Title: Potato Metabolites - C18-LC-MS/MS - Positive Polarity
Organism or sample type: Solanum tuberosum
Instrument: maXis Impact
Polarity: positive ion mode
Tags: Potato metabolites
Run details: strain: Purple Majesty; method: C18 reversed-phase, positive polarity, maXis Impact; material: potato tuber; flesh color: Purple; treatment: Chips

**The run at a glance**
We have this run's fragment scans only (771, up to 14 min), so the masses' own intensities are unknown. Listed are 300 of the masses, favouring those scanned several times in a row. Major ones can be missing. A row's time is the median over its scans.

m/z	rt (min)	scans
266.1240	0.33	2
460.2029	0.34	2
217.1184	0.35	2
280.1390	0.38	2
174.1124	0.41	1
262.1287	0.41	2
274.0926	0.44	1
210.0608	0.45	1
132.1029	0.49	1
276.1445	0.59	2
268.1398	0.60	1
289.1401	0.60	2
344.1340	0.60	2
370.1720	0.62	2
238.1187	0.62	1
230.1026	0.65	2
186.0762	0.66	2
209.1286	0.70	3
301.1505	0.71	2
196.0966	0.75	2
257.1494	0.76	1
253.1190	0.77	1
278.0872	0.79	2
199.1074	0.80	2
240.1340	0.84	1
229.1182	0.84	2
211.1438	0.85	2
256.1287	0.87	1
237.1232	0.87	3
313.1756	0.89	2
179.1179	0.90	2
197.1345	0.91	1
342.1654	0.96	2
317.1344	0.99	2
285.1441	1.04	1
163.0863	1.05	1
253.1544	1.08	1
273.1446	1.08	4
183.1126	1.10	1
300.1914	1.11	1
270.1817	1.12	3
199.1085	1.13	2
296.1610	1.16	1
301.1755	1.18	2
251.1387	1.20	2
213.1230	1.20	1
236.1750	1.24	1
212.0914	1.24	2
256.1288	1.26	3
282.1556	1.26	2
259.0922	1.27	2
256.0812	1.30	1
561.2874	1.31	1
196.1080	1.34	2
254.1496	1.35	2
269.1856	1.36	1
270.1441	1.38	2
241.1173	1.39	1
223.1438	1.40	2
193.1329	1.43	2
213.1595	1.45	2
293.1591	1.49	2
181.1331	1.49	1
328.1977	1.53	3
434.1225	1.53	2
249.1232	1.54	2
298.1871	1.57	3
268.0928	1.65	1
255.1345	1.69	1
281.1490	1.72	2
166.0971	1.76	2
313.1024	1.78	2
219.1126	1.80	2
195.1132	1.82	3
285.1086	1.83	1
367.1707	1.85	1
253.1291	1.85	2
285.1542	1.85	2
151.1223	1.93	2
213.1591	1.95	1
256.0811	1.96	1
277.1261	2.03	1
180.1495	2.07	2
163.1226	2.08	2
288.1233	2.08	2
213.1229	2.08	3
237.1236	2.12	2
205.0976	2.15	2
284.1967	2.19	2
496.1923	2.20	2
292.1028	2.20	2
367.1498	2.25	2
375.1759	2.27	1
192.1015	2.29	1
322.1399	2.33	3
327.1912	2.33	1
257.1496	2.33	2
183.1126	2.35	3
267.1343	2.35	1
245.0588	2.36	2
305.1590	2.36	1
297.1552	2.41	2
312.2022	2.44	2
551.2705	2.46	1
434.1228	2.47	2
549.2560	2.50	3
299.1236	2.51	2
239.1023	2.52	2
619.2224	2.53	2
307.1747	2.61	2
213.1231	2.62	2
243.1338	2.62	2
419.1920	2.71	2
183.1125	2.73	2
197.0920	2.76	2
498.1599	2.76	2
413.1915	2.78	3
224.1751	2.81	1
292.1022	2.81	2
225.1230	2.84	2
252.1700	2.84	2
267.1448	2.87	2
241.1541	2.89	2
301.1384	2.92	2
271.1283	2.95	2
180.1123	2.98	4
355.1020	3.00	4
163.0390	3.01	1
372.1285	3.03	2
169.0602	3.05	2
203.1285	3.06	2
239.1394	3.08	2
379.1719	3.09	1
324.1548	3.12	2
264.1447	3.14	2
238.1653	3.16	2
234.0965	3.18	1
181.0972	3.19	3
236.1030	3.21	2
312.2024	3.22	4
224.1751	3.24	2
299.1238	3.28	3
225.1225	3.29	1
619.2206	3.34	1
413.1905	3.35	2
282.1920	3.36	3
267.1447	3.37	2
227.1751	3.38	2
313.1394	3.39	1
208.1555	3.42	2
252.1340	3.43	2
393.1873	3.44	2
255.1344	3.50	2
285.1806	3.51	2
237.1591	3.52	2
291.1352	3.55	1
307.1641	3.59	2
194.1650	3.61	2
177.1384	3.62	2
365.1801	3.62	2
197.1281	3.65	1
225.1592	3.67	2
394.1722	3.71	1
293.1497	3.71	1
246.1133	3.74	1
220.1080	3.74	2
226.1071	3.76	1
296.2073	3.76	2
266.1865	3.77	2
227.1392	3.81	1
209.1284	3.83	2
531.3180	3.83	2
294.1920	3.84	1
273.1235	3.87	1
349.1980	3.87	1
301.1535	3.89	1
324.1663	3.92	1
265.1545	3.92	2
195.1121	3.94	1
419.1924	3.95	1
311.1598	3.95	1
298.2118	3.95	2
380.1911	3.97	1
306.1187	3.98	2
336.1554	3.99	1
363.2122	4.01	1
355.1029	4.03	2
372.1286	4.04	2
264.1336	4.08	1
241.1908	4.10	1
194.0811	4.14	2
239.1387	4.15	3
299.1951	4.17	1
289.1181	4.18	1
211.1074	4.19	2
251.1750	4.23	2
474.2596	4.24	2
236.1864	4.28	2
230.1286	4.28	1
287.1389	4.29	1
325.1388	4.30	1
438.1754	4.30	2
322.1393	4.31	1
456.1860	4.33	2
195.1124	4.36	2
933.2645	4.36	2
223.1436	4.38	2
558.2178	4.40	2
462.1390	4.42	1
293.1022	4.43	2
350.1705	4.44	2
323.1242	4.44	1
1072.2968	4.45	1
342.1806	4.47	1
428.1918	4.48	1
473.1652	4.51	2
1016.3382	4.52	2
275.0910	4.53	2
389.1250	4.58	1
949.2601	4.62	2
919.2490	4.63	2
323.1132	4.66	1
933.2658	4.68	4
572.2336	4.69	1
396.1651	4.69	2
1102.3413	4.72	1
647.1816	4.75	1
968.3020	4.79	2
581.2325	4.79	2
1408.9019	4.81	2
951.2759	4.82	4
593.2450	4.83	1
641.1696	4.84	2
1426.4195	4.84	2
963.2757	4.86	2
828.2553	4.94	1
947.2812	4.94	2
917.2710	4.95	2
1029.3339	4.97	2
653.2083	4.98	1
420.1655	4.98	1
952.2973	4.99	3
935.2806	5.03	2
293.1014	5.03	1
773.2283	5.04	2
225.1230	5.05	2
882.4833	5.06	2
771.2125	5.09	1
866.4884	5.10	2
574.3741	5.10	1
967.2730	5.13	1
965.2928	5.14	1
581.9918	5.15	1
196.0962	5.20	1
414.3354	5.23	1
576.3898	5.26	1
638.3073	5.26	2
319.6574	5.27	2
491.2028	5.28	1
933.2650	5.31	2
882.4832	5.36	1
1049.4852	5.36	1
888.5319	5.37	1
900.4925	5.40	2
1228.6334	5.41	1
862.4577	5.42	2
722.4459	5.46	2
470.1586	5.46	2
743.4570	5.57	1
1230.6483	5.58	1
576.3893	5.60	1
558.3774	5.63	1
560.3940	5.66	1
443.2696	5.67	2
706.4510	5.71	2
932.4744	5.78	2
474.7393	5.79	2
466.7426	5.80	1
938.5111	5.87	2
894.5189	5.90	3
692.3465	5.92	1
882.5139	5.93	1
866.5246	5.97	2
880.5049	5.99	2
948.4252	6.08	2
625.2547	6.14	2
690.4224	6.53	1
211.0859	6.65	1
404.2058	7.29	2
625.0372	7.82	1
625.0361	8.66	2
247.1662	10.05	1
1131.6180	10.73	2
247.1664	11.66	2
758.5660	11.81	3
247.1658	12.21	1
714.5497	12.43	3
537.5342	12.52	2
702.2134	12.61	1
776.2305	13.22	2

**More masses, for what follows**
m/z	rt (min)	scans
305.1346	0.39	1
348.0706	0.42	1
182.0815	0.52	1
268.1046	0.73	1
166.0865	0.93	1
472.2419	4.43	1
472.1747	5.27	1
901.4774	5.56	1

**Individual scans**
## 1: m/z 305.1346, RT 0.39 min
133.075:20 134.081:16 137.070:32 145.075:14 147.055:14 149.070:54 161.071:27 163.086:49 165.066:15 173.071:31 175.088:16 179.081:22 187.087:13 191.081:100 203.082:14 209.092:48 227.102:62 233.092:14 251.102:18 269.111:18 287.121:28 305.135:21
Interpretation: C12H20N2O7, [M+H]+: Deoxyfructosazine or an isomer (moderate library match). OCC(O)C(O)Cc1cnc(C(O)C(O)C(O)CO)cn1.
Assigned peaks: 133.075: C8H9N2+ | 134.081: C5H12NO3+ | 137.070: C7H9N2O+ | 145.075: C9H9N2+ | 147.055: C8H7N2O+ | 149.070: C8H9N2O+ | 161.071: C9H9N2O+ | 163.086: C9H11N2O+ | 165.066: C8H9N2O2+ | 173.071: C10H9N2O+ | 179.081: C9H11N2O2+ | 187.087: C11H11N2O+ | 191.081: C10H11N2O2+ | 209.092: C10H13N2O3+ | 227.102: C10H15N2O4+ (loss of C2H6O3) | 233.092: C12H13N2O3+ | 269.111: C12H17N2O5+ (loss of 2 H2O) | 287.121: C12H19N2O6+ (loss of H2O) | 305.135: C12H21N2O7+ precursor

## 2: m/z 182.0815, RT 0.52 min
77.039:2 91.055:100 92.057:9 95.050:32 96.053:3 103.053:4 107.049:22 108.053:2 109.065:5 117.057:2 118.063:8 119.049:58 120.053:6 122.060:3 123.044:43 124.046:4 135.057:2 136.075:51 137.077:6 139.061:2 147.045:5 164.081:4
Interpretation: Neutral formula C9H11NO3 ([M+H]+); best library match Tyrosine, SMILES c1cc(CC(N)C(=O)O)ccc1O. No standard was run, so an isomer is possible.
Assigned peaks: 77.039: C6H5+ phenyl | 91.055: C7H7+ benzyl/tropylium | 95.050: C6H7O+ (loss of C3H5NO2) | 107.049: C7H7O+ hydroxybenzyl | 109.065: C7H9O+ (loss of C2H3NO2) | 119.049: C8H7O+ (loss of CH5NO2) | 123.044: C7H7O2+ (loss of C2H5NO) | 136.075: C8H10NO+ tyrosine immonium

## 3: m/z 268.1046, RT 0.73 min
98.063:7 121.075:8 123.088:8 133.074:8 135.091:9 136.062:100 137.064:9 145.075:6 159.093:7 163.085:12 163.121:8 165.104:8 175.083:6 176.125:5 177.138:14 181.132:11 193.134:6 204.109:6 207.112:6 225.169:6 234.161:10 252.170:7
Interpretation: [M+H]+ of C10H13N5O4; a weak lead is Adenosine, Nc1ncnc2c1ncn2C1OC(CO)C(O)C1O or something close to it. Class: Purine nucleosides.
Assigned peaks: 121.075: C7H9N2+ | 135.091: C8H11N2+ | 136.062: C5H6N5+ | 145.075: C9H9N2+
Structure candidates for C10H13N5O4 [M+H]+, most likely first: Adenosine, Nc1ncnc2c1ncn2C1OC(CO)C(O)C1O, p=11% | 2-(hydroxymethyl)-5-(2-imino-1H-purin-9-yl)oxolane-3,4-diol, N=c1nc2c(c[nH]1)ncn2C1OC(CO)C(O)C1O, p=4% | not listed, p=85%

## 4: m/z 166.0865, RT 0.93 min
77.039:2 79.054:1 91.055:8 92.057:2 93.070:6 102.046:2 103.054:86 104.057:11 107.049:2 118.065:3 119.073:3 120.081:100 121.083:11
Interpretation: Putatively Phenylalanine (C9H11NO2, [M+H]+): c1(CC(N)C(=O)O)ccccc1 Isomers are not excluded.
Assigned peaks: 79.054: C6H7+ (loss of C3H5NO2) | 91.055: C7H7+ benzyl/tropylium | 93.070: C7H9+ (loss of C2H3NO2) | 103.054: C8H7+ (loss of CH5NO2) | 120.081: C8H10N+ phenylalanine immonium

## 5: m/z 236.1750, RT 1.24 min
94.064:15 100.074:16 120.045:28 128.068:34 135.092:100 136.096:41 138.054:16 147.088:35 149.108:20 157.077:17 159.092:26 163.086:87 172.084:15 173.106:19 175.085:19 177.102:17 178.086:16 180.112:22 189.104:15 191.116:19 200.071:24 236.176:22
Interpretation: Tentatively Procainamide, CCN(CC)CCNC(=O)c1ccc(N)cc1 (C13H21N3O, [M+H]+).

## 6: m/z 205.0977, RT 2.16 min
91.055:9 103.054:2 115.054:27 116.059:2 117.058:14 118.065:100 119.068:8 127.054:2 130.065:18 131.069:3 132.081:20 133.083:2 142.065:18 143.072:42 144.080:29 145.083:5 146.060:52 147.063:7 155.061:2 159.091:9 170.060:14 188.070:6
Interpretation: Tryptophan, C11H12N2O2, [M+H]+, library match (level 2). SMILES NC(Cc1c[nH]c2ccccc12)C(=O)O Isomers are not excluded.
Assigned peaks: 91.055: C7H7+ | 115.054: C9H7+ (loss of C2H6N2O2) | 117.058: C8H7N+• | 118.065: C8H8N+ (loss of C3H5NO2) | 127.054: C10H7+ (loss of CH6N2O2) | 130.065: C9H8N+ indolylmethyl (quinolinium) | 132.081: C9H10N+ (loss of C2H3NO2) | 142.065: C10H8N+ (loss of CH5NO2) | 143.072: C10H9N+• | 144.080: C10H10N+ (loss of CH3NO2) | 146.060: C9H8NO+ (loss of C2H5NO) | 159.091: C10H11N2+ tryptophan immonium | 170.060: C11H8NO+ (loss of H2O + NH3) | 188.070: C11H10NO2+ (loss of NH3)

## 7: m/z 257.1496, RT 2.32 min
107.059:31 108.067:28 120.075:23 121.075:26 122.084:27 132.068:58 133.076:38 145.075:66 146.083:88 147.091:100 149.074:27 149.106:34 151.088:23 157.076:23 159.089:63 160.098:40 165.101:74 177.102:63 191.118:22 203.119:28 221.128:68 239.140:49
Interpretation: [M+H]+ of C12H20N2O4; a weak lead is 4-[5-(3,4-dihydroxybutyl)pyrazin-2-yl]butane-1,2-diol, OCC(O)CCc1cnc(CCC(O)CO)cn1 or something close to it.
Assigned peaks: 107.059: C6H7N2+ | 108.067: C6H8N2+• | 121.075: C7H9N2+ | 122.084: C7H10N2+• | 132.068: C8H8N2+• | 133.076: C8H9N2+ | 145.075: C9H9N2+ | 146.083: C9H10N2+• | 147.091: C9H11N2+ | 149.106: C9H13N2+ | 157.076: C10H9N2+ | 160.098: C7H14NO3+ (loss of C5H7NO) | 165.101: C9H13N2O+ (loss of C3H8O3) | 177.102: C10H13N2O+ | 191.118: C11H15N2O+ | 221.128: C12H17N2O2+ (loss of 2 H2O) | 239.140: C12H19N2O3+ (loss of H2O)
Structure candidates for C12H20N2O4 [M+H]+, most likely first: 4-[5-(3,4-dihydroxybutyl)pyrazin-2-yl]butane-1,2-diol, OCC(O)CCc1cnc(CCC(O)CO)cn1, p=15% | not listed, p=85%

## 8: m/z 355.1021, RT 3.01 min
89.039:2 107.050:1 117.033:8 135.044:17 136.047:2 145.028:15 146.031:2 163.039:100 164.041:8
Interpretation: [M+H]+ of Chlorogenic Acid (C16H18O9); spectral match. O=C(C=Cc1ccc(O)c(O)c1)OC1CC(O)(C(=O)O)CC(O)C1O Ambiguous: Cryptochlorogenic acid (O=C(C=Cc1ccc(O)c(O)c1)OC1C(O)CC(O)(C(=O)O)CC1O) fits too.
Assigned peaks: 89.039: C7H5+ | 107.050: C7H7O+ | 117.033: C8H5O+ | 135.044: C8H7O2+ | 145.028: C9H5O2+ | 163.039: C9H7O3+

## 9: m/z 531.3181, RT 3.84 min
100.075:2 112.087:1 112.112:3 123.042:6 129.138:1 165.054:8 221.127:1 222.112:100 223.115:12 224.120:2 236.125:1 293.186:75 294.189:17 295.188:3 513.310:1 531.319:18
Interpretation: [M+H]+ of C28H42N4O6, probably Kukoamine A, O=C(CCc1ccc(O)c(O)c1)NCCCNCCCCNCCCNC(=O)CCc1ccc(O)c(O)c1. Class: Phenols.
Assigned peaks: 165.054: C9H9O3+ | 222.112: C12H16NO3+ | 293.186: C16H25N2O3+ | 531.319: C28H43N4O6+ precursor
Structure candidates for C28H42N4O6 [M+H]+, most likely first: Kukoamine A, O=C(CCc1ccc(O)c(O)c1)NCCCNCCCCNCCCNC(=O)CCc1ccc(O)c(O)c1, p=80% | Kukoamine B, NCCCN(CCCCNCCCNC(=O)CCc1ccc(O)c(O)c1)C(=O)CCc1ccc(O)c(O)c1, p=14% | not listed, p=6%

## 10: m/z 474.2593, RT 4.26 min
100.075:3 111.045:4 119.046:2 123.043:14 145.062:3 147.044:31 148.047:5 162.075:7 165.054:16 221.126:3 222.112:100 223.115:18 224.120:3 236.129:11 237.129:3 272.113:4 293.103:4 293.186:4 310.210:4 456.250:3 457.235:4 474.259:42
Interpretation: [M+H]+ of C25H35N3O6; probably Di-dihydrocaffeoyl spermidine, O=C(CCc1ccc(O)c(O)c1)NCCCCNCCCNC(=O)CCc1ccc(O)c(O)c1 or a near isomer.
Assigned peaks: 111.045: C6H7O2+ | 123.043: C7H7O2+ | 147.044: C9H7O2+ | 162.075: C6H12NO4+ | 165.054: C9H9O3+ | 222.112: C12H16NO3+ | 236.129: C13H18NO3+ | 293.186: C16H25N2O3+ | 474.259: C25H36N3O6+ precursor
Structure candidates for C25H35N3O6 [M+H]+, most likely first: Di-dihydrocaffeoyl spermidine, O=C(CCc1ccc(O)c(O)c1)NCCCCNCCCNC(=O)CCc1ccc(O)c(O)c1, p=32% | NCCCCN(CCCNC(=O)CCc1ccc(O)c(O)c1)C(=O)CCc1ccc(O)c(O)c1, p=9% | NCCCN(CCCCNC(=O)CCc1ccc(O)c(O)c1)C(=O)CCc1ccc(O)c(O)c1, p=6% | not listed, p=53%

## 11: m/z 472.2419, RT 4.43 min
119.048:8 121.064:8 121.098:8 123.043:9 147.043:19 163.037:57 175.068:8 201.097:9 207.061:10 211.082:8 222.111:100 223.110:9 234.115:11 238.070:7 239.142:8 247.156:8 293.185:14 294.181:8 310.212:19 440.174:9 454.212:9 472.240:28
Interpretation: Tentatively O=C(C=Cc1ccc(O)c(O)c1)NCCCCNCCCNC(=O)CCc1ccc(O)c(O)c1 (C25H33N3O6, [M+H]+).
Assigned peaks: 121.064: C8H9O+ | 121.098: C4H13N2O2+ | 123.043: C7H7O2+ | 147.043: C9H7O2+ | 163.037: C7H5N3O2+• | 207.061: C6H11N2O6+ | 222.111: C12H16NO3+ | 223.110: C16H15O+ | 234.115: C16H14N2+• | 238.070: C11H12NO5+ | 239.142: C17H19O+ | 293.185: C16H25N2O3+ | 294.181: C15H24N3O3+ | 310.212: C16H28N3O3+ | 472.240: C25H34N3O6+ precursor
Structure candidates for C25H33N3O6 [M+H]+, most likely first: O=C(C=Cc1ccc(O)c(O)c1)NCCCCNCCCNC(=O)CCc1ccc(O)c(O)c1, p=61% | NCCCNCCCCN(C(=O)C=Cc1ccc(O)c(O)c1)C(=O)CCc1ccc(O)c(O)c1, p=6% | not listed, p=33%

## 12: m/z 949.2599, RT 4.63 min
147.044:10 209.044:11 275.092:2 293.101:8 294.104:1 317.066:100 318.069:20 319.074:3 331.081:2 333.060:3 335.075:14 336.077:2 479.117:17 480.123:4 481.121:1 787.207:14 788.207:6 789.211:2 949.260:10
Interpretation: [M]+ of C43H49O24; a weak lead is COc1cc(-c2[o+]c3cc(O)cc(OC4OC(CO)C(O)C(O)C4O)c3cc2OC2OC(COC3OC(C)C(OC(=O)C=Cc4ccc(O)c(O)c4)C(O)C3O)C(O)C(O)C2O)cc(O)c1O or something close to it. Class: Flavonoids.
Assigned peaks: 147.044: C9H7O2+ | 209.044: C10H9O5+ | 293.101: C15H17O6+ | 317.066: C16H13O7+ | 335.075: C16H15O8+ | 479.117: C22H23O12+ | 787.207: C37H39O19+ | 949.260: C43H49O24+ precursor
Structure candidates for C43H49O24 [M]+, most likely first: COc1cc(-c2[o+]c3cc(O)cc(OC4OC(CO)C(O)C(O)C4O)c3cc2OC2OC(COC3OC(C)C(OC(=O)C=Cc4ccc(O)c(O)c4)C(O)C3O)C(O)C(O)C2O)cc(O)c1O, p=38% | COc1cc(-c2[o+]c3cc(O)cc(OC4OC(CO)C(O)C(O)C4O)c3cc2OC2OC(COC3OC(C)C(O)C(O)C3O)C(O)C(OC(=O)C=Cc3ccc(O)c(O)c3)C2O)cc(O)c1O, p=6% | not listed, p=56%

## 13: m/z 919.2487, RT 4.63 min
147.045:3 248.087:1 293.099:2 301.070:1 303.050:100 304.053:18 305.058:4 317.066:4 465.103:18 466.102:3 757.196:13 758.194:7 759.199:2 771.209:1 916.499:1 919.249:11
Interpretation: [M]+ of C42H47O23; a weak lead is Delphinidin-3-coumaroyl rutinoside-5-glucoside, CC1OC(OCC2OC(Oc3cc4c(OC5OC(CO)C(O)C(O)C5O)cc(O)cc4[o+]c3-c3cc(O)c(O)c(O)c3)C(O)C(O)C2O)C(O)C(O)C1OC(=O)C=Cc1ccc(O)cc1 or something close to it.
Assigned peaks: 303.050: C15H11O7+ | 465.103: C21H21O12+ | 757.196: C36H37O18+ | 919.249: C42H47O23+ precursor

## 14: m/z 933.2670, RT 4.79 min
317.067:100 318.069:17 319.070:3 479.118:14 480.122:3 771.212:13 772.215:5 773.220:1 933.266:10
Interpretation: Petunidin-3-coumaroyl rutinoside-5-glucoside, C43H49O23, [M]+, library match (level 2). SMILES COc1cc(-c2[o+]c3cc(O)cc(OC4OC(CO)C(O)C(O)C4O)c3cc2OC2OC(COC3OC(C)C(OC(=O)C=Cc4ccc(O)cc4)C(O)C3O)C(O)C(O)C2O)cc(O)c1O No standard was run, so an isomer is possible.
Assigned peaks: 317.067: C16H13O7+ | 479.118: C22H23O12+ | 771.212: C37H39O18+ | 933.266: C43H49O23+ precursor

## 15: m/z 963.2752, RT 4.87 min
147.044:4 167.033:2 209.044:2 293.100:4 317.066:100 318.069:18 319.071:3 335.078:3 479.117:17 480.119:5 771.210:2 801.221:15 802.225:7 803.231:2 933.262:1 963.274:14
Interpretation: [M]+ of C44H51O24; a weak lead is COc1cc(C=CC(=O)OC2C(C)OC(OCC3OC(Oc4cc5c(OC6OC(CO)C(O)C(O)C6O)cc(O)cc5[o+]c4-c4cc(O)c(O)c(OC)c4)C(O)C(O)C3O)C(O)C2O)ccc1O or something close to it.
Assigned peaks: 147.044: C9H7O2+ | 317.066: C16H13O7+ | 479.117: C22H23O12+ | 801.221: C38H41O19+ | 963.274: C44H51O24+ precursor
Structure candidates for C44H51O24 [M]+, most likely first: COc1cc(C=CC(=O)OC2C(C)OC(OCC3OC(Oc4cc5c(OC6OC(CO)C(O)C(O)C6O)cc(O)cc5[o+]c4-c4cc(O)c(O)c(OC)c4)C(O)C(O)C3O)C(O)C2O)ccc1O, p=33% | COc1ccc(C=CC(=O)OC2C(C)OC(OCC3OC(Oc4cc5c(OC6OC(CO)C(O)C(O)C6O)cc(O)cc5[o+]c4-c4cc(O)c(O)c(OC)c4)C(O)C(O)C3O)C(O)C2O)cc1O, p=4% | COc1cc(C=CC(=O)OC2C(O)C(C)OC(OC3C(CO)OC(Oc4cc5c(OC6OC(CO)C(O)C(O)C6O)cc(O)cc5[o+]c4-c4cc(O)c(O)c(OC)c4)C(O)C3O)C2O)ccc1O, p=4% | not listed, p=59%

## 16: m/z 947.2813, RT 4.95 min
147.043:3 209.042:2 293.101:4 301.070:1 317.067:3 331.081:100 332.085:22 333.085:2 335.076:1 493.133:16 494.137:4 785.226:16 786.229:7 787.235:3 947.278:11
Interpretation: [M]+ of C44H51O23; a weak lead is Malvidin-3-(p-coumaroyl)-rutinoside-5-glucoside, COc1cc(-c2[o+]c3cc(O)cc(OC4OC(CO)C(O)C(O)C4O)c3cc2OC2OC(COC3OC(C)C(OC(=O)C=Cc4ccc(O)cc4)C(O)C3O)C(O)C(O)C2O)cc(OC)c1O or something close to it. Class: Flavonoids.
Assigned peaks: 331.081: C17H15O7+ | 493.133: C23H25O12+ | 785.226: C38H41O18+ | 947.278: C44H51O23+ precursor

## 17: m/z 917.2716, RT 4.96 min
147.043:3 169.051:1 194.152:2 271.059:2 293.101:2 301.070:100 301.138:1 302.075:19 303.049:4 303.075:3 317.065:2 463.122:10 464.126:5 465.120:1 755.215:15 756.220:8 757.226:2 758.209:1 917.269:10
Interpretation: Level 2: C43H49O22 | [M]+ | COc1cc(-c2[o+]c3cccc(OC4OC(CO)C(O)C(O)C4O)c3cc2OC2OC(COC3OC(C)C(OC(=O)C=Cc4ccc(O)cc4)C(O)C3O)C(O)C(O)C2O)cc(O)c1O Stereochemistry is not determined.
Assigned peaks: 147.043: C9H7O2+ | 271.059: C15H11O5+ | 293.101: C15H17O6+ | 301.070: C16H13O6+ | 303.049: C15H11O7+ | 317.065: C16H13O7+ | 463.122: C22H23O11+ | 755.215: C37H39O17+ | 917.269: C43H49O22+ precursor

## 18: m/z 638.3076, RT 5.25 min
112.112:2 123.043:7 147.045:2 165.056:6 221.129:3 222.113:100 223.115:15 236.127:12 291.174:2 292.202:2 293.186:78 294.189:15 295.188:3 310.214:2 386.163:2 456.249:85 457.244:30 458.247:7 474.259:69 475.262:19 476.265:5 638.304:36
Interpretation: Tentatively O=C(CCc1ccc(O)c(O)c1)NCCCCN(CCCNC(=O)CCc1ccc(O)c(O)c1)C(=O)CCc1ccc(O)c(O)c1 (C34H43N3O9, [M+H]+). Class: Phenols.
Assigned peaks: 123.043: C7H7O2+ | 222.113: C12H16NO3+ | 236.127: C13H18NO3+ | 293.186: C16H25N2O3+ | 474.259: C25H36N3O6+ | 638.304: C34H44N3O9+ precursor
Structure candidates for C34H43N3O9 [M+H]+, most likely first: O=C(CCc1ccc(O)c(O)c1)NCCCCN(CCCNC(=O)CCc1ccc(O)c(O)c1)C(=O)CCc1ccc(O)c(O)c1, p=59% | not listed, p=41%

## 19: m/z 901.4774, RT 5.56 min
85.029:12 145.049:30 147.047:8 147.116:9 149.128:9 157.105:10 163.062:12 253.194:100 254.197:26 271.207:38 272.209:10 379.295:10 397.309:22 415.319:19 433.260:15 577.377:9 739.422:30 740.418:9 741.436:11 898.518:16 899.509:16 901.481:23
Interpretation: [M+H-H2O]+ of C45H74O19; a weak lead is CC(CCC1(O)OC2CC3C4CC=C5CC(OC6OC(CO)C(OC7OC(CO)C(O)C(O)C7O)C(O)C6O)CCC5(C)C4CCC3(C)C2C1C)COC1OC(CO)C(O)C(O)C1O or something close to it. Class: Steroids and steroid derivatives.
Assigned peaks: 85.029: C4H5O2+ | 145.049: C6H9O4+ | 147.116: C11H15+ | 253.194: C19H25+ | 271.207: C19H27O+ | 397.309: C27H41O2+ | 415.319: C27H43O3+ | 433.260: C25H37O6+ | 739.422: C39H63O13+ | 741.436: C39H65O13+ | 901.481: C45H73O18+ precursor
Structure candidates for C45H74O19 [M+H-H2O]+, most likely first: CC(CCC1(O)OC2CC3C4CC=C5CC(OC6OC(CO)C(O)C(O)C6OC6OC(CO)C(O)C(O)C6O)CCC5(C)C4CCC3(C)C2C1C)COC1OC(CO)C(O)C(O)C1O, p=4% | Melongoside O, CC(CCC1(O)OC2CC3C4CC=C5CC(OC6OC(CO)C(O)C(OC7OC(CO)C(O)C(O)C7O)C6O)CCC5(C)C4CCC3(C)C2C1C)COC1OC(CO)C(O)C(O)C1O, p=4% | CC(CCC1(O)OC2CC3C4CC=C5CC(OC6OC(CO)C(OC7OC(CO)C(O)C(O)C7O)C(O)C6O)CCC5(C)C4CCC3(C)C2C1C)COC1OC(CO)C(O)C(O)C1O, p=4% | not listed, p=88%

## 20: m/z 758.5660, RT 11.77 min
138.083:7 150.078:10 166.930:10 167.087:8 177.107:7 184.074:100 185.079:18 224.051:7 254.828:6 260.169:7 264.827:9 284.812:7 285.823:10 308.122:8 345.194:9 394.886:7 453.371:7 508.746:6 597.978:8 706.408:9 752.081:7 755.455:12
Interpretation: [M+H]+ of PC 34:2, C42H80NO8P (rule-based lipid annotation). Only the total of carbons and double bonds is known.
Assigned peaks: 184.074: C5H15NO4P+ | 453.371: C24H54O5P+

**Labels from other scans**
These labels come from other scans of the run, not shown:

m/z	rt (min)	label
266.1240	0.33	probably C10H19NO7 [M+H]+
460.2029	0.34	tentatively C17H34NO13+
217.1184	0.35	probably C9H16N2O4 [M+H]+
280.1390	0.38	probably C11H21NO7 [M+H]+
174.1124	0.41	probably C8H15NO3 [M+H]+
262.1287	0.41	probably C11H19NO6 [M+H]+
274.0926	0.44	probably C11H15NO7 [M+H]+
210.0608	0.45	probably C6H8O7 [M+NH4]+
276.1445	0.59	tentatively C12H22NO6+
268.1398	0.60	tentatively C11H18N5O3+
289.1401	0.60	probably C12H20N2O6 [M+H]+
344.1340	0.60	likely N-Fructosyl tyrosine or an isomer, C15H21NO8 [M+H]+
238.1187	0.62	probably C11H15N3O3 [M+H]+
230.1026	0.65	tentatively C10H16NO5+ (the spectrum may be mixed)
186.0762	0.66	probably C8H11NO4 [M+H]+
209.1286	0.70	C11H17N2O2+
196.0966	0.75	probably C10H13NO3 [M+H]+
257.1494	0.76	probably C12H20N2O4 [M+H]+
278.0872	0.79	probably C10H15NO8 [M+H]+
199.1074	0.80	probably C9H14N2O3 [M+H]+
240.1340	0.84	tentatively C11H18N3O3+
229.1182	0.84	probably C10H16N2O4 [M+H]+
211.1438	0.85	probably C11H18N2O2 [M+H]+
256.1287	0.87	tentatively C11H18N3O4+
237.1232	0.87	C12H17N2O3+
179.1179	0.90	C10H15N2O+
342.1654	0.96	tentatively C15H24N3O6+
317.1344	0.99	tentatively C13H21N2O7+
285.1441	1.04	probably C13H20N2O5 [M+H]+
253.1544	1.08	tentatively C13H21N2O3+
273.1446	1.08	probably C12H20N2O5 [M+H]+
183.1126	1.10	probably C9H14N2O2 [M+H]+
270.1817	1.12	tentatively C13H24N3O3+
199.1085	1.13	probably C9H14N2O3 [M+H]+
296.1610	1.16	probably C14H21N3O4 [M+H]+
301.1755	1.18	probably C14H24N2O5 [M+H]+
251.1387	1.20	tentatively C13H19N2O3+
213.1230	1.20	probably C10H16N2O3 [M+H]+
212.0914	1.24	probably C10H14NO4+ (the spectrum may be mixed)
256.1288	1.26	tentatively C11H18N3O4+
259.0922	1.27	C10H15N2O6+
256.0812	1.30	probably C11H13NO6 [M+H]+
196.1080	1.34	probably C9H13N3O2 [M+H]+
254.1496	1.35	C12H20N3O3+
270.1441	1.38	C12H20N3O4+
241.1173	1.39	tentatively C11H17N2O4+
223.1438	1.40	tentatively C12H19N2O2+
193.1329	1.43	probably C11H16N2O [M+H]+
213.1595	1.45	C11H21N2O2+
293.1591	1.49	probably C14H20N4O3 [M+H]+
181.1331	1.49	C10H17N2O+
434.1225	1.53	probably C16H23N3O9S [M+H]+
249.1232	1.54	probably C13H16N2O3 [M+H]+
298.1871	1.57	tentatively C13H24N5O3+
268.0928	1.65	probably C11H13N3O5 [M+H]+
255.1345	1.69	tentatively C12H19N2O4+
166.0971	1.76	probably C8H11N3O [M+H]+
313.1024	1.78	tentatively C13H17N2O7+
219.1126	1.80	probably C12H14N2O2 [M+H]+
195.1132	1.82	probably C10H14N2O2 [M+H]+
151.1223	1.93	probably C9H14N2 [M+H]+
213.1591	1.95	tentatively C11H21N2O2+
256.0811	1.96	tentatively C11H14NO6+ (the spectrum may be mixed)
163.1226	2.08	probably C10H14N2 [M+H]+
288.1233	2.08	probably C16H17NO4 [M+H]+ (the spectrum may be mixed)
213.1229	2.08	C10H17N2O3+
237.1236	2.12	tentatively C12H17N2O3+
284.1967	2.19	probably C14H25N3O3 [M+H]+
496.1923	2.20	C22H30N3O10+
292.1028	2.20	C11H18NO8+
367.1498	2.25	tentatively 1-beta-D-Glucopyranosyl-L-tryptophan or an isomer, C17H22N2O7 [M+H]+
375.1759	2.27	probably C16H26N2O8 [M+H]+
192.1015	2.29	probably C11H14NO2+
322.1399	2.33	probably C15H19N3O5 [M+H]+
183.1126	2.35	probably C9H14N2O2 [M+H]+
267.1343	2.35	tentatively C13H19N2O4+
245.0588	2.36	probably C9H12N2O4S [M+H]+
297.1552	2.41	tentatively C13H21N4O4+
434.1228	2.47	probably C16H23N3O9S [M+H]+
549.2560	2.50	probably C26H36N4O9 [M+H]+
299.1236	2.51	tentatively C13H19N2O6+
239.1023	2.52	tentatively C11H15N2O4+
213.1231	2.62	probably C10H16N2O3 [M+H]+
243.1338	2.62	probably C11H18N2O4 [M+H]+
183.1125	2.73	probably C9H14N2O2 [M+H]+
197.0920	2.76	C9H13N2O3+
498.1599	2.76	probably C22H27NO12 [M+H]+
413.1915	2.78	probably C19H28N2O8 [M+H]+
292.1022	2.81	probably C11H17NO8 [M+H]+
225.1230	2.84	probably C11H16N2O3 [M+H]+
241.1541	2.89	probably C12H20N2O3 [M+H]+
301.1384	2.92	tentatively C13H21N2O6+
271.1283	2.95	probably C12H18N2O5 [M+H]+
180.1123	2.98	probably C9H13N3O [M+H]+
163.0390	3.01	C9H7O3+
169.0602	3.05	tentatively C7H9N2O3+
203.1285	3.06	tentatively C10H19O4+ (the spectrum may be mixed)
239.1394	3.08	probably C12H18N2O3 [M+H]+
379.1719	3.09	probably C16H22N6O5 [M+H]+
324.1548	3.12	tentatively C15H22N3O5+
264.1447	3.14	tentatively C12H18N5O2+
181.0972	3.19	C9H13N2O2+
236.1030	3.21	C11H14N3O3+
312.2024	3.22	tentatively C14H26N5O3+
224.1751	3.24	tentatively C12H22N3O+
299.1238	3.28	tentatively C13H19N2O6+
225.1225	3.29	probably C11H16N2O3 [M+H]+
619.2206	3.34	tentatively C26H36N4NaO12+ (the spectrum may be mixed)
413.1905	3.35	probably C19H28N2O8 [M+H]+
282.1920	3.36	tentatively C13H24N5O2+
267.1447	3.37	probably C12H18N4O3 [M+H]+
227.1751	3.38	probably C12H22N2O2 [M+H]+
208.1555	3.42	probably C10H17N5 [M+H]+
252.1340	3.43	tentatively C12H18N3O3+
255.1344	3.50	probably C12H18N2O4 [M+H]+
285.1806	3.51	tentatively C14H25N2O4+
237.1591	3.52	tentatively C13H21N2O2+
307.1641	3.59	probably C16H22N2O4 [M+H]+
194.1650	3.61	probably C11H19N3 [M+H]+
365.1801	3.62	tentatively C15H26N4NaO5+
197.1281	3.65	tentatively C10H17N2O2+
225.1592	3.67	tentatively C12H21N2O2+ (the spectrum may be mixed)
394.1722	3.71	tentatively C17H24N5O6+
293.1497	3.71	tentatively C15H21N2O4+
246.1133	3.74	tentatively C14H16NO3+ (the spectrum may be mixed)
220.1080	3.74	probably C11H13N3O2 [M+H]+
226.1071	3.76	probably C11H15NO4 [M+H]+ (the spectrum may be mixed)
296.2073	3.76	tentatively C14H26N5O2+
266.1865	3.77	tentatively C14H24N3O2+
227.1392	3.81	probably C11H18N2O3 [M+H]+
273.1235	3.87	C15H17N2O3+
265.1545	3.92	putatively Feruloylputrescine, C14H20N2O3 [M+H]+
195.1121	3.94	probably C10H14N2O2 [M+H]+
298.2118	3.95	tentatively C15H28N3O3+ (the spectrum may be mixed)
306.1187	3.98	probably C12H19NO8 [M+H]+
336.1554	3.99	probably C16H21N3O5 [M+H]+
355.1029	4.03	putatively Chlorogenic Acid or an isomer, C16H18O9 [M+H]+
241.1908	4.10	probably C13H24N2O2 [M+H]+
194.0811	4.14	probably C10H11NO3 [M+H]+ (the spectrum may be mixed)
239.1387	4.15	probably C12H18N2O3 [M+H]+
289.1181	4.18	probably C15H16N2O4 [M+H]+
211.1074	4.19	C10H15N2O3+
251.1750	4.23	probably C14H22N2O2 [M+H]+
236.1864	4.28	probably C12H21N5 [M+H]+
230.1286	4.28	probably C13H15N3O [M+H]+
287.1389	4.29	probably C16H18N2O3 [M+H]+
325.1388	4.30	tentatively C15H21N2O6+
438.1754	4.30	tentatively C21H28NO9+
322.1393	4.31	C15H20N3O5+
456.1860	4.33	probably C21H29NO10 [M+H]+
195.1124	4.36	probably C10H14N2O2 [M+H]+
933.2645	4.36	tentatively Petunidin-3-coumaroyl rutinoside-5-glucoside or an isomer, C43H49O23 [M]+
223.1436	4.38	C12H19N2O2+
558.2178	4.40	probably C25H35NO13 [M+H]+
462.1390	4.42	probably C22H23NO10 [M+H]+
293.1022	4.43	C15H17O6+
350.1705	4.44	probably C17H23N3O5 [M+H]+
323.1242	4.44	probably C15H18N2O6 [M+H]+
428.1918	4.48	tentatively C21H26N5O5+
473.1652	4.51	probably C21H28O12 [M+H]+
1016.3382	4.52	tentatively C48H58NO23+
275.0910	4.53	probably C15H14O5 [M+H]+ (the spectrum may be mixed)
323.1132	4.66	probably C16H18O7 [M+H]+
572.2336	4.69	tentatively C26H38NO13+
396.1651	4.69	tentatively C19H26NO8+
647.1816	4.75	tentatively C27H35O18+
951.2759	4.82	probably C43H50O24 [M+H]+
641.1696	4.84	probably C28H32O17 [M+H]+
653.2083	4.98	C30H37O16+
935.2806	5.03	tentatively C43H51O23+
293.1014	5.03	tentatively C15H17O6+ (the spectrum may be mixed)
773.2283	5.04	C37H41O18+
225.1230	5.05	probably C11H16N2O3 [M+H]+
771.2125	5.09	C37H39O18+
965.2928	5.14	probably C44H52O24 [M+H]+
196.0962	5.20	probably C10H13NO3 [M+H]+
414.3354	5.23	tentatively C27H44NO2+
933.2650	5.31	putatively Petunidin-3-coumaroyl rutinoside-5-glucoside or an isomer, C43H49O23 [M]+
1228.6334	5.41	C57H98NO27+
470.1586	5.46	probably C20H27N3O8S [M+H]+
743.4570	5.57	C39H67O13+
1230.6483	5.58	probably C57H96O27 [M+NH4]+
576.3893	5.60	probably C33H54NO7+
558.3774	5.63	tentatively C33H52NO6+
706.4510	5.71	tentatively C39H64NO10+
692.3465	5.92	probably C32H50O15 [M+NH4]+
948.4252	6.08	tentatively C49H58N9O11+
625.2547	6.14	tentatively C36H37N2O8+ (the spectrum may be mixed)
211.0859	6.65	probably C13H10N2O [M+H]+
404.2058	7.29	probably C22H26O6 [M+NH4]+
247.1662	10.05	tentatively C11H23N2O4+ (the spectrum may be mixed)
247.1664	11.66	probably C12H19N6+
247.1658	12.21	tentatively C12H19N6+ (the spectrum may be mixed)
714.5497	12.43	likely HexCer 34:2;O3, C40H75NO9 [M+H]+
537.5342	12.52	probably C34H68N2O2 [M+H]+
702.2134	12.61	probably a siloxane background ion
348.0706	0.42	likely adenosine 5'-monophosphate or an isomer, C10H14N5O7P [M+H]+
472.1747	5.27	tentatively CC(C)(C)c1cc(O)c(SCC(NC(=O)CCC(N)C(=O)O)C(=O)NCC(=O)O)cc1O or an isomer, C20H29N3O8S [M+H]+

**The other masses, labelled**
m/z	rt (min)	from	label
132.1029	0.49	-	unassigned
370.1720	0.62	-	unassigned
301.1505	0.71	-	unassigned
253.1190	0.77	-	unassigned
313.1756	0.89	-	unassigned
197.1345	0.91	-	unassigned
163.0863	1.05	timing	probably [M+H-2H2O]+ of the molecule that gives 199.1085 (C9H14N2O3)
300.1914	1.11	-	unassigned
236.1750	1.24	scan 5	tentatively Procainamide, C13H21N3O [M+H]+
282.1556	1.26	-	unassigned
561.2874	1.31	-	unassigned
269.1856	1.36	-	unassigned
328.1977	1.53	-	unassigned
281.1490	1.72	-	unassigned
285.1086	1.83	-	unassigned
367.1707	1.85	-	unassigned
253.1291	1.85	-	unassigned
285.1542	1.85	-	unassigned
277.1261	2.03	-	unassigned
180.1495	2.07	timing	probably [M+NH4]+ of the molecule that gives 163.1226 (C10H14N2)
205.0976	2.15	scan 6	putatively Tryptophan, C11H12N2O2 [M+H]+
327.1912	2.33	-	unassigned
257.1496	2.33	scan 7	tentatively 4-[5-(3,4-dihydroxybutyl)pyrazin-2-yl]butane-1,2-diol or an isomer, C12H20N2O4 [M+H]+
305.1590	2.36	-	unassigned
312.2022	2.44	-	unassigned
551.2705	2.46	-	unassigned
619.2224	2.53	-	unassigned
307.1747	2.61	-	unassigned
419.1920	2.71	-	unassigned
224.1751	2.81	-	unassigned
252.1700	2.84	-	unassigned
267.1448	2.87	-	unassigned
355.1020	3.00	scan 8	putatively Chlorogenic Acid or an isomer, C16H18O9 [M+H]+
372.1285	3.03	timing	probably [M+NH4]+ of the molecule that gives 355.1020 (putatively Chlorogenic Acid or an isomer)
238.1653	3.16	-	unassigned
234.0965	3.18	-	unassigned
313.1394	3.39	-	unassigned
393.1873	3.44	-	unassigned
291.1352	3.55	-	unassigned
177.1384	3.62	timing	probably [M+H-NH3]+ of the molecule that gives 194.1650 (C11H19N3)
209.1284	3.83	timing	probably [M+H-H2O]+ of the molecule that gives 227.1392 (C11H18N2O3)
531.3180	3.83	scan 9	likely Kukoamine A, C28H42N4O6 [M+H]+
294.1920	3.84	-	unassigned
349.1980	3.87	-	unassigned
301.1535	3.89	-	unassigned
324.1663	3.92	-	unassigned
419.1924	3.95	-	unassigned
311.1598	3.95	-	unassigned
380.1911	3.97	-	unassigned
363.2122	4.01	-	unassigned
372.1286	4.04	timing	probably [M+NH4]+ of the molecule that gives 355.1029 (putatively Chlorogenic Acid or an isomer)
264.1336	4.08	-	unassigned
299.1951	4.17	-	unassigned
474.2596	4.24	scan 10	likely Di-dihydrocaffeoyl spermidine or an isomer, C25H35N3O6 [M+H]+
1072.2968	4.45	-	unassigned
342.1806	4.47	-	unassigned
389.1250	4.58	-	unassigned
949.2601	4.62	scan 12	tentatively COc1cc(-c2[o+]c3cc(O)cc(OC4OC(CO)C(O)C(O)C4O)c3cc2OC2OC(COC3OC(C)C(OC(=O)C=Cc4ccc(O)c(O)c4)C(O)C3O)C(O)C(O)C2O)cc(O)c1O or an isomer, C43H49O24 [M]+
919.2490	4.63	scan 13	tentatively Delphinidin-3-coumaroyl rutinoside-5-glucoside or an isomer, C42H47O23 [M]+
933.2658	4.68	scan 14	putatively Petunidin-3-coumaroyl rutinoside-5-glucoside or an isomer, C43H49O23 [M]+
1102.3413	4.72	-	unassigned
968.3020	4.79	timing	probably [M+NH4]+ of the molecule that gives 951.2759 (C43H50O24)
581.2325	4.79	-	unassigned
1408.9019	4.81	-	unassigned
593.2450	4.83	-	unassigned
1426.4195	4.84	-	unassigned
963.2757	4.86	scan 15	tentatively COc1cc(C=CC(=O)OC2C(C)OC(OCC3OC(Oc4cc5c(OC6OC(CO)C(O)C(O)C6O)cc(O)cc5[o+]c4-c4cc(O)c(O)c(OC)c4)C(O)C(O)C3O)C(O)C2O)ccc1O or an isomer, C44H51O24 [M]+
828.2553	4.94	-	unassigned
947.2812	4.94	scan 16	tentatively Malvidin-3-(p-coumaroyl)-rutinoside-5-glucoside or an isomer, C44H51O23 [M]+
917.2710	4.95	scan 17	putatively COc1cc(-c2[o+]c3cccc(OC4OC(CO)C(O)C(O)C4O)c3cc2OC2OC(COC3OC(C)C(OC(=O)C=Cc4ccc(O)cc4)C(O)C3O)C(O)C(O)C2O)cc(O)c1O or an isomer, C43H49O22 [M]+
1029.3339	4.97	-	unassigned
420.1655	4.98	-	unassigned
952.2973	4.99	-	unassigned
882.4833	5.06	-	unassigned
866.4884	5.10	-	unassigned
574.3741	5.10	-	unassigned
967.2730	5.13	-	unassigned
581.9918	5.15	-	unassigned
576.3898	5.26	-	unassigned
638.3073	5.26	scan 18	tentatively O=C(CCc1ccc(O)c(O)c1)NCCCCN(CCCNC(=O)CCc1ccc(O)c(O)c1)C(=O)CCc1ccc(O)c(O)c1, C34H43N3O9 [M+H]+
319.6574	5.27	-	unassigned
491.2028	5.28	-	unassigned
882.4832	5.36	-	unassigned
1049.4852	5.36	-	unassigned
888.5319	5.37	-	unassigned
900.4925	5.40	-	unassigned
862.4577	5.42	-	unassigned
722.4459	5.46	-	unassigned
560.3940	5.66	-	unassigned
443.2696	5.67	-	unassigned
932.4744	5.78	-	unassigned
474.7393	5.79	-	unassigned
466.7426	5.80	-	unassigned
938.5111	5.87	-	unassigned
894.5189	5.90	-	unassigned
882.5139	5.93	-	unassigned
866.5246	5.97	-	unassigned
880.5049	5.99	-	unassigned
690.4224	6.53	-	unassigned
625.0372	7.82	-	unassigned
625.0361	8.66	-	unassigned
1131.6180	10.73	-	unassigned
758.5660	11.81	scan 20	PC 34:2, C42H80NO8P [M+H]+
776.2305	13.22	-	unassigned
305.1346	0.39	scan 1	tentatively Deoxyfructosazine or an isomer, C12H20N2O7 [M+H]+
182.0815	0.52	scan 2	putatively Tyrosine, C9H11NO3 [M+H]+
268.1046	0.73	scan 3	tentatively Adenosine or an isomer, C10H13N5O4 [M+H]+
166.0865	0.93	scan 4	putatively Phenylalanine, C9H11NO2 [M+H]+
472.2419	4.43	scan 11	tentatively O=C(C=Cc1ccc(O)c(O)c1)NCCCCNCCCNC(=O)CCc1ccc(O)c(O)c1, C25H33N3O6 [M+H]+
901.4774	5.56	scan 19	tentatively CC(CCC1(O)OC2CC3C4CC=C5CC(OC6OC(CO)C(OC7OC(CO)C(O)C(O)C7O)C(O)C6O)CCC5(C)C4CCC3(C)C2C1C)COC1OC(CO)C(O)C(O)C1O or an isomer, C45H74O19 [M+H-H2O]+

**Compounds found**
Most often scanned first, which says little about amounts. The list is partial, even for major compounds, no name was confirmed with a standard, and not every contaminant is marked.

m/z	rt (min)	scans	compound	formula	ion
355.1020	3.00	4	putatively Chlorogenic Acid or an isomer	C16H18O9	[M+H]+
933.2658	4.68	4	putatively Petunidin-3-coumaroyl rutinoside-5-glucoside or an isomer	C43H49O23	[M]+
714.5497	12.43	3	likely HexCer 34:2;O3	C40H75NO9	[M+H]+
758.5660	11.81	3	PC 34:2	C42H80NO8P	[M+H]+
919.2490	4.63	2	tentatively Delphinidin-3-coumaroyl rutinoside-5-glucoside or an isomer	C42H47O23	[M]+
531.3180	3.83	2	likely Kukoamine A	C28H42N4O6	[M+H]+
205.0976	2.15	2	putatively Tryptophan	C11H12N2O2	[M+H]+
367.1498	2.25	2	tentatively 1-beta-D-Glucopyranosyl-L-tryptophan or an isomer	C17H22N2O7	[M+H]+
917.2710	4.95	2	putatively COc1cc(-c2[o+]c3cccc(OC4OC(CO)C(O)C(O)C4O)c3cc2OC2OC(COC3OC(C)C(OC(=O)C=Cc4ccc(O)cc4)C(O)C3O)C(O)C(O)C2O)cc(O)c1O or an isomer	C43H49O22	[M]+
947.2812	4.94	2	tentatively Malvidin-3-(p-coumaroyl)-rutinoside-5-glucoside or an isomer	C44H51O23	[M]+
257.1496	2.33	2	tentatively 4-[5-(3,4-dihydroxybutyl)pyrazin-2-yl]butane-1,2-diol or an isomer	C12H20N2O4	[M+H]+
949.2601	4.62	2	tentatively COc1cc(-c2[o+]c3cc(O)cc(OC4OC(CO)C(O)C(O)C4O)c3cc2OC2OC(COC3OC(C)C(OC(=O)C=Cc4ccc(O)c(O)c4)C(O)C3O)C(O)C(O)C2O)cc(O)c1O or an isomer	C43H49O24	[M]+
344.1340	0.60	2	likely N-Fructosyl tyrosine or an isomer	C15H21NO8	[M+H]+
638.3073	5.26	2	tentatively O=C(CCc1ccc(O)c(O)c1)NCCCCN(CCCNC(=O)CCc1ccc(O)c(O)c1)C(=O)CCc1ccc(O)c(O)c1	C34H43N3O9	[M+H]+
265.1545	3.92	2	putatively Feruloylputrescine	C14H20N2O3	[M+H]+
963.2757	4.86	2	tentatively COc1cc(C=CC(=O)OC2C(C)OC(OCC3OC(Oc4cc5c(OC6OC(CO)C(O)C(O)C6O)cc(O)cc5[o+]c4-c4cc(O)c(O)c(OC)c4)C(O)C(O)C3O)C(O)C2O)ccc1O or an isomer	C44H51O24	[M]+
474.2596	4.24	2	likely Di-dihydrocaffeoyl spermidine or an isomer	C25H35N3O6	[M+H]+
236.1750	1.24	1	tentatively Procainamide	C13H21N3O	[M+H]+
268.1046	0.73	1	tentatively Adenosine or an isomer	C10H13N5O4	[M+H]+
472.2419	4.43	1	tentatively O=C(C=Cc1ccc(O)c(O)c1)NCCCCNCCCNC(=O)CCc1ccc(O)c(O)c1	C25H33N3O6	[M+H]+
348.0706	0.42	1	likely adenosine 5'-monophosphate or an isomer	C10H14N5O7P	[M+H]+
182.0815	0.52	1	putatively Tyrosine	C9H11NO3	[M+H]+
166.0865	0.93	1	putatively Phenylalanine	C9H11NO2	[M+H]+
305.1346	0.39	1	tentatively Deoxyfructosazine or an isomer	C12H20N2O7	[M+H]+
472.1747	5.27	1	tentatively CC(C)(C)c1cc(O)c(SCC(NC(=O)CCC(N)C(=O)O)C(=O)NCC(=O)O)cc1O or an isomer	C20H29N3O8S	[M+H]+
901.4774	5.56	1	tentatively CC(CCC1(O)OC2CC3C4CC=C5CC(OC6OC(CO)C(OC7OC(CO)C(O)C(O)C7O)C(O)C6O)CCC5(C)C4CCC3(C)C2C1C)COC1OC(CO)C(O)C(O)C1O or an isomer	C45H74O19	[M+H-H2O]+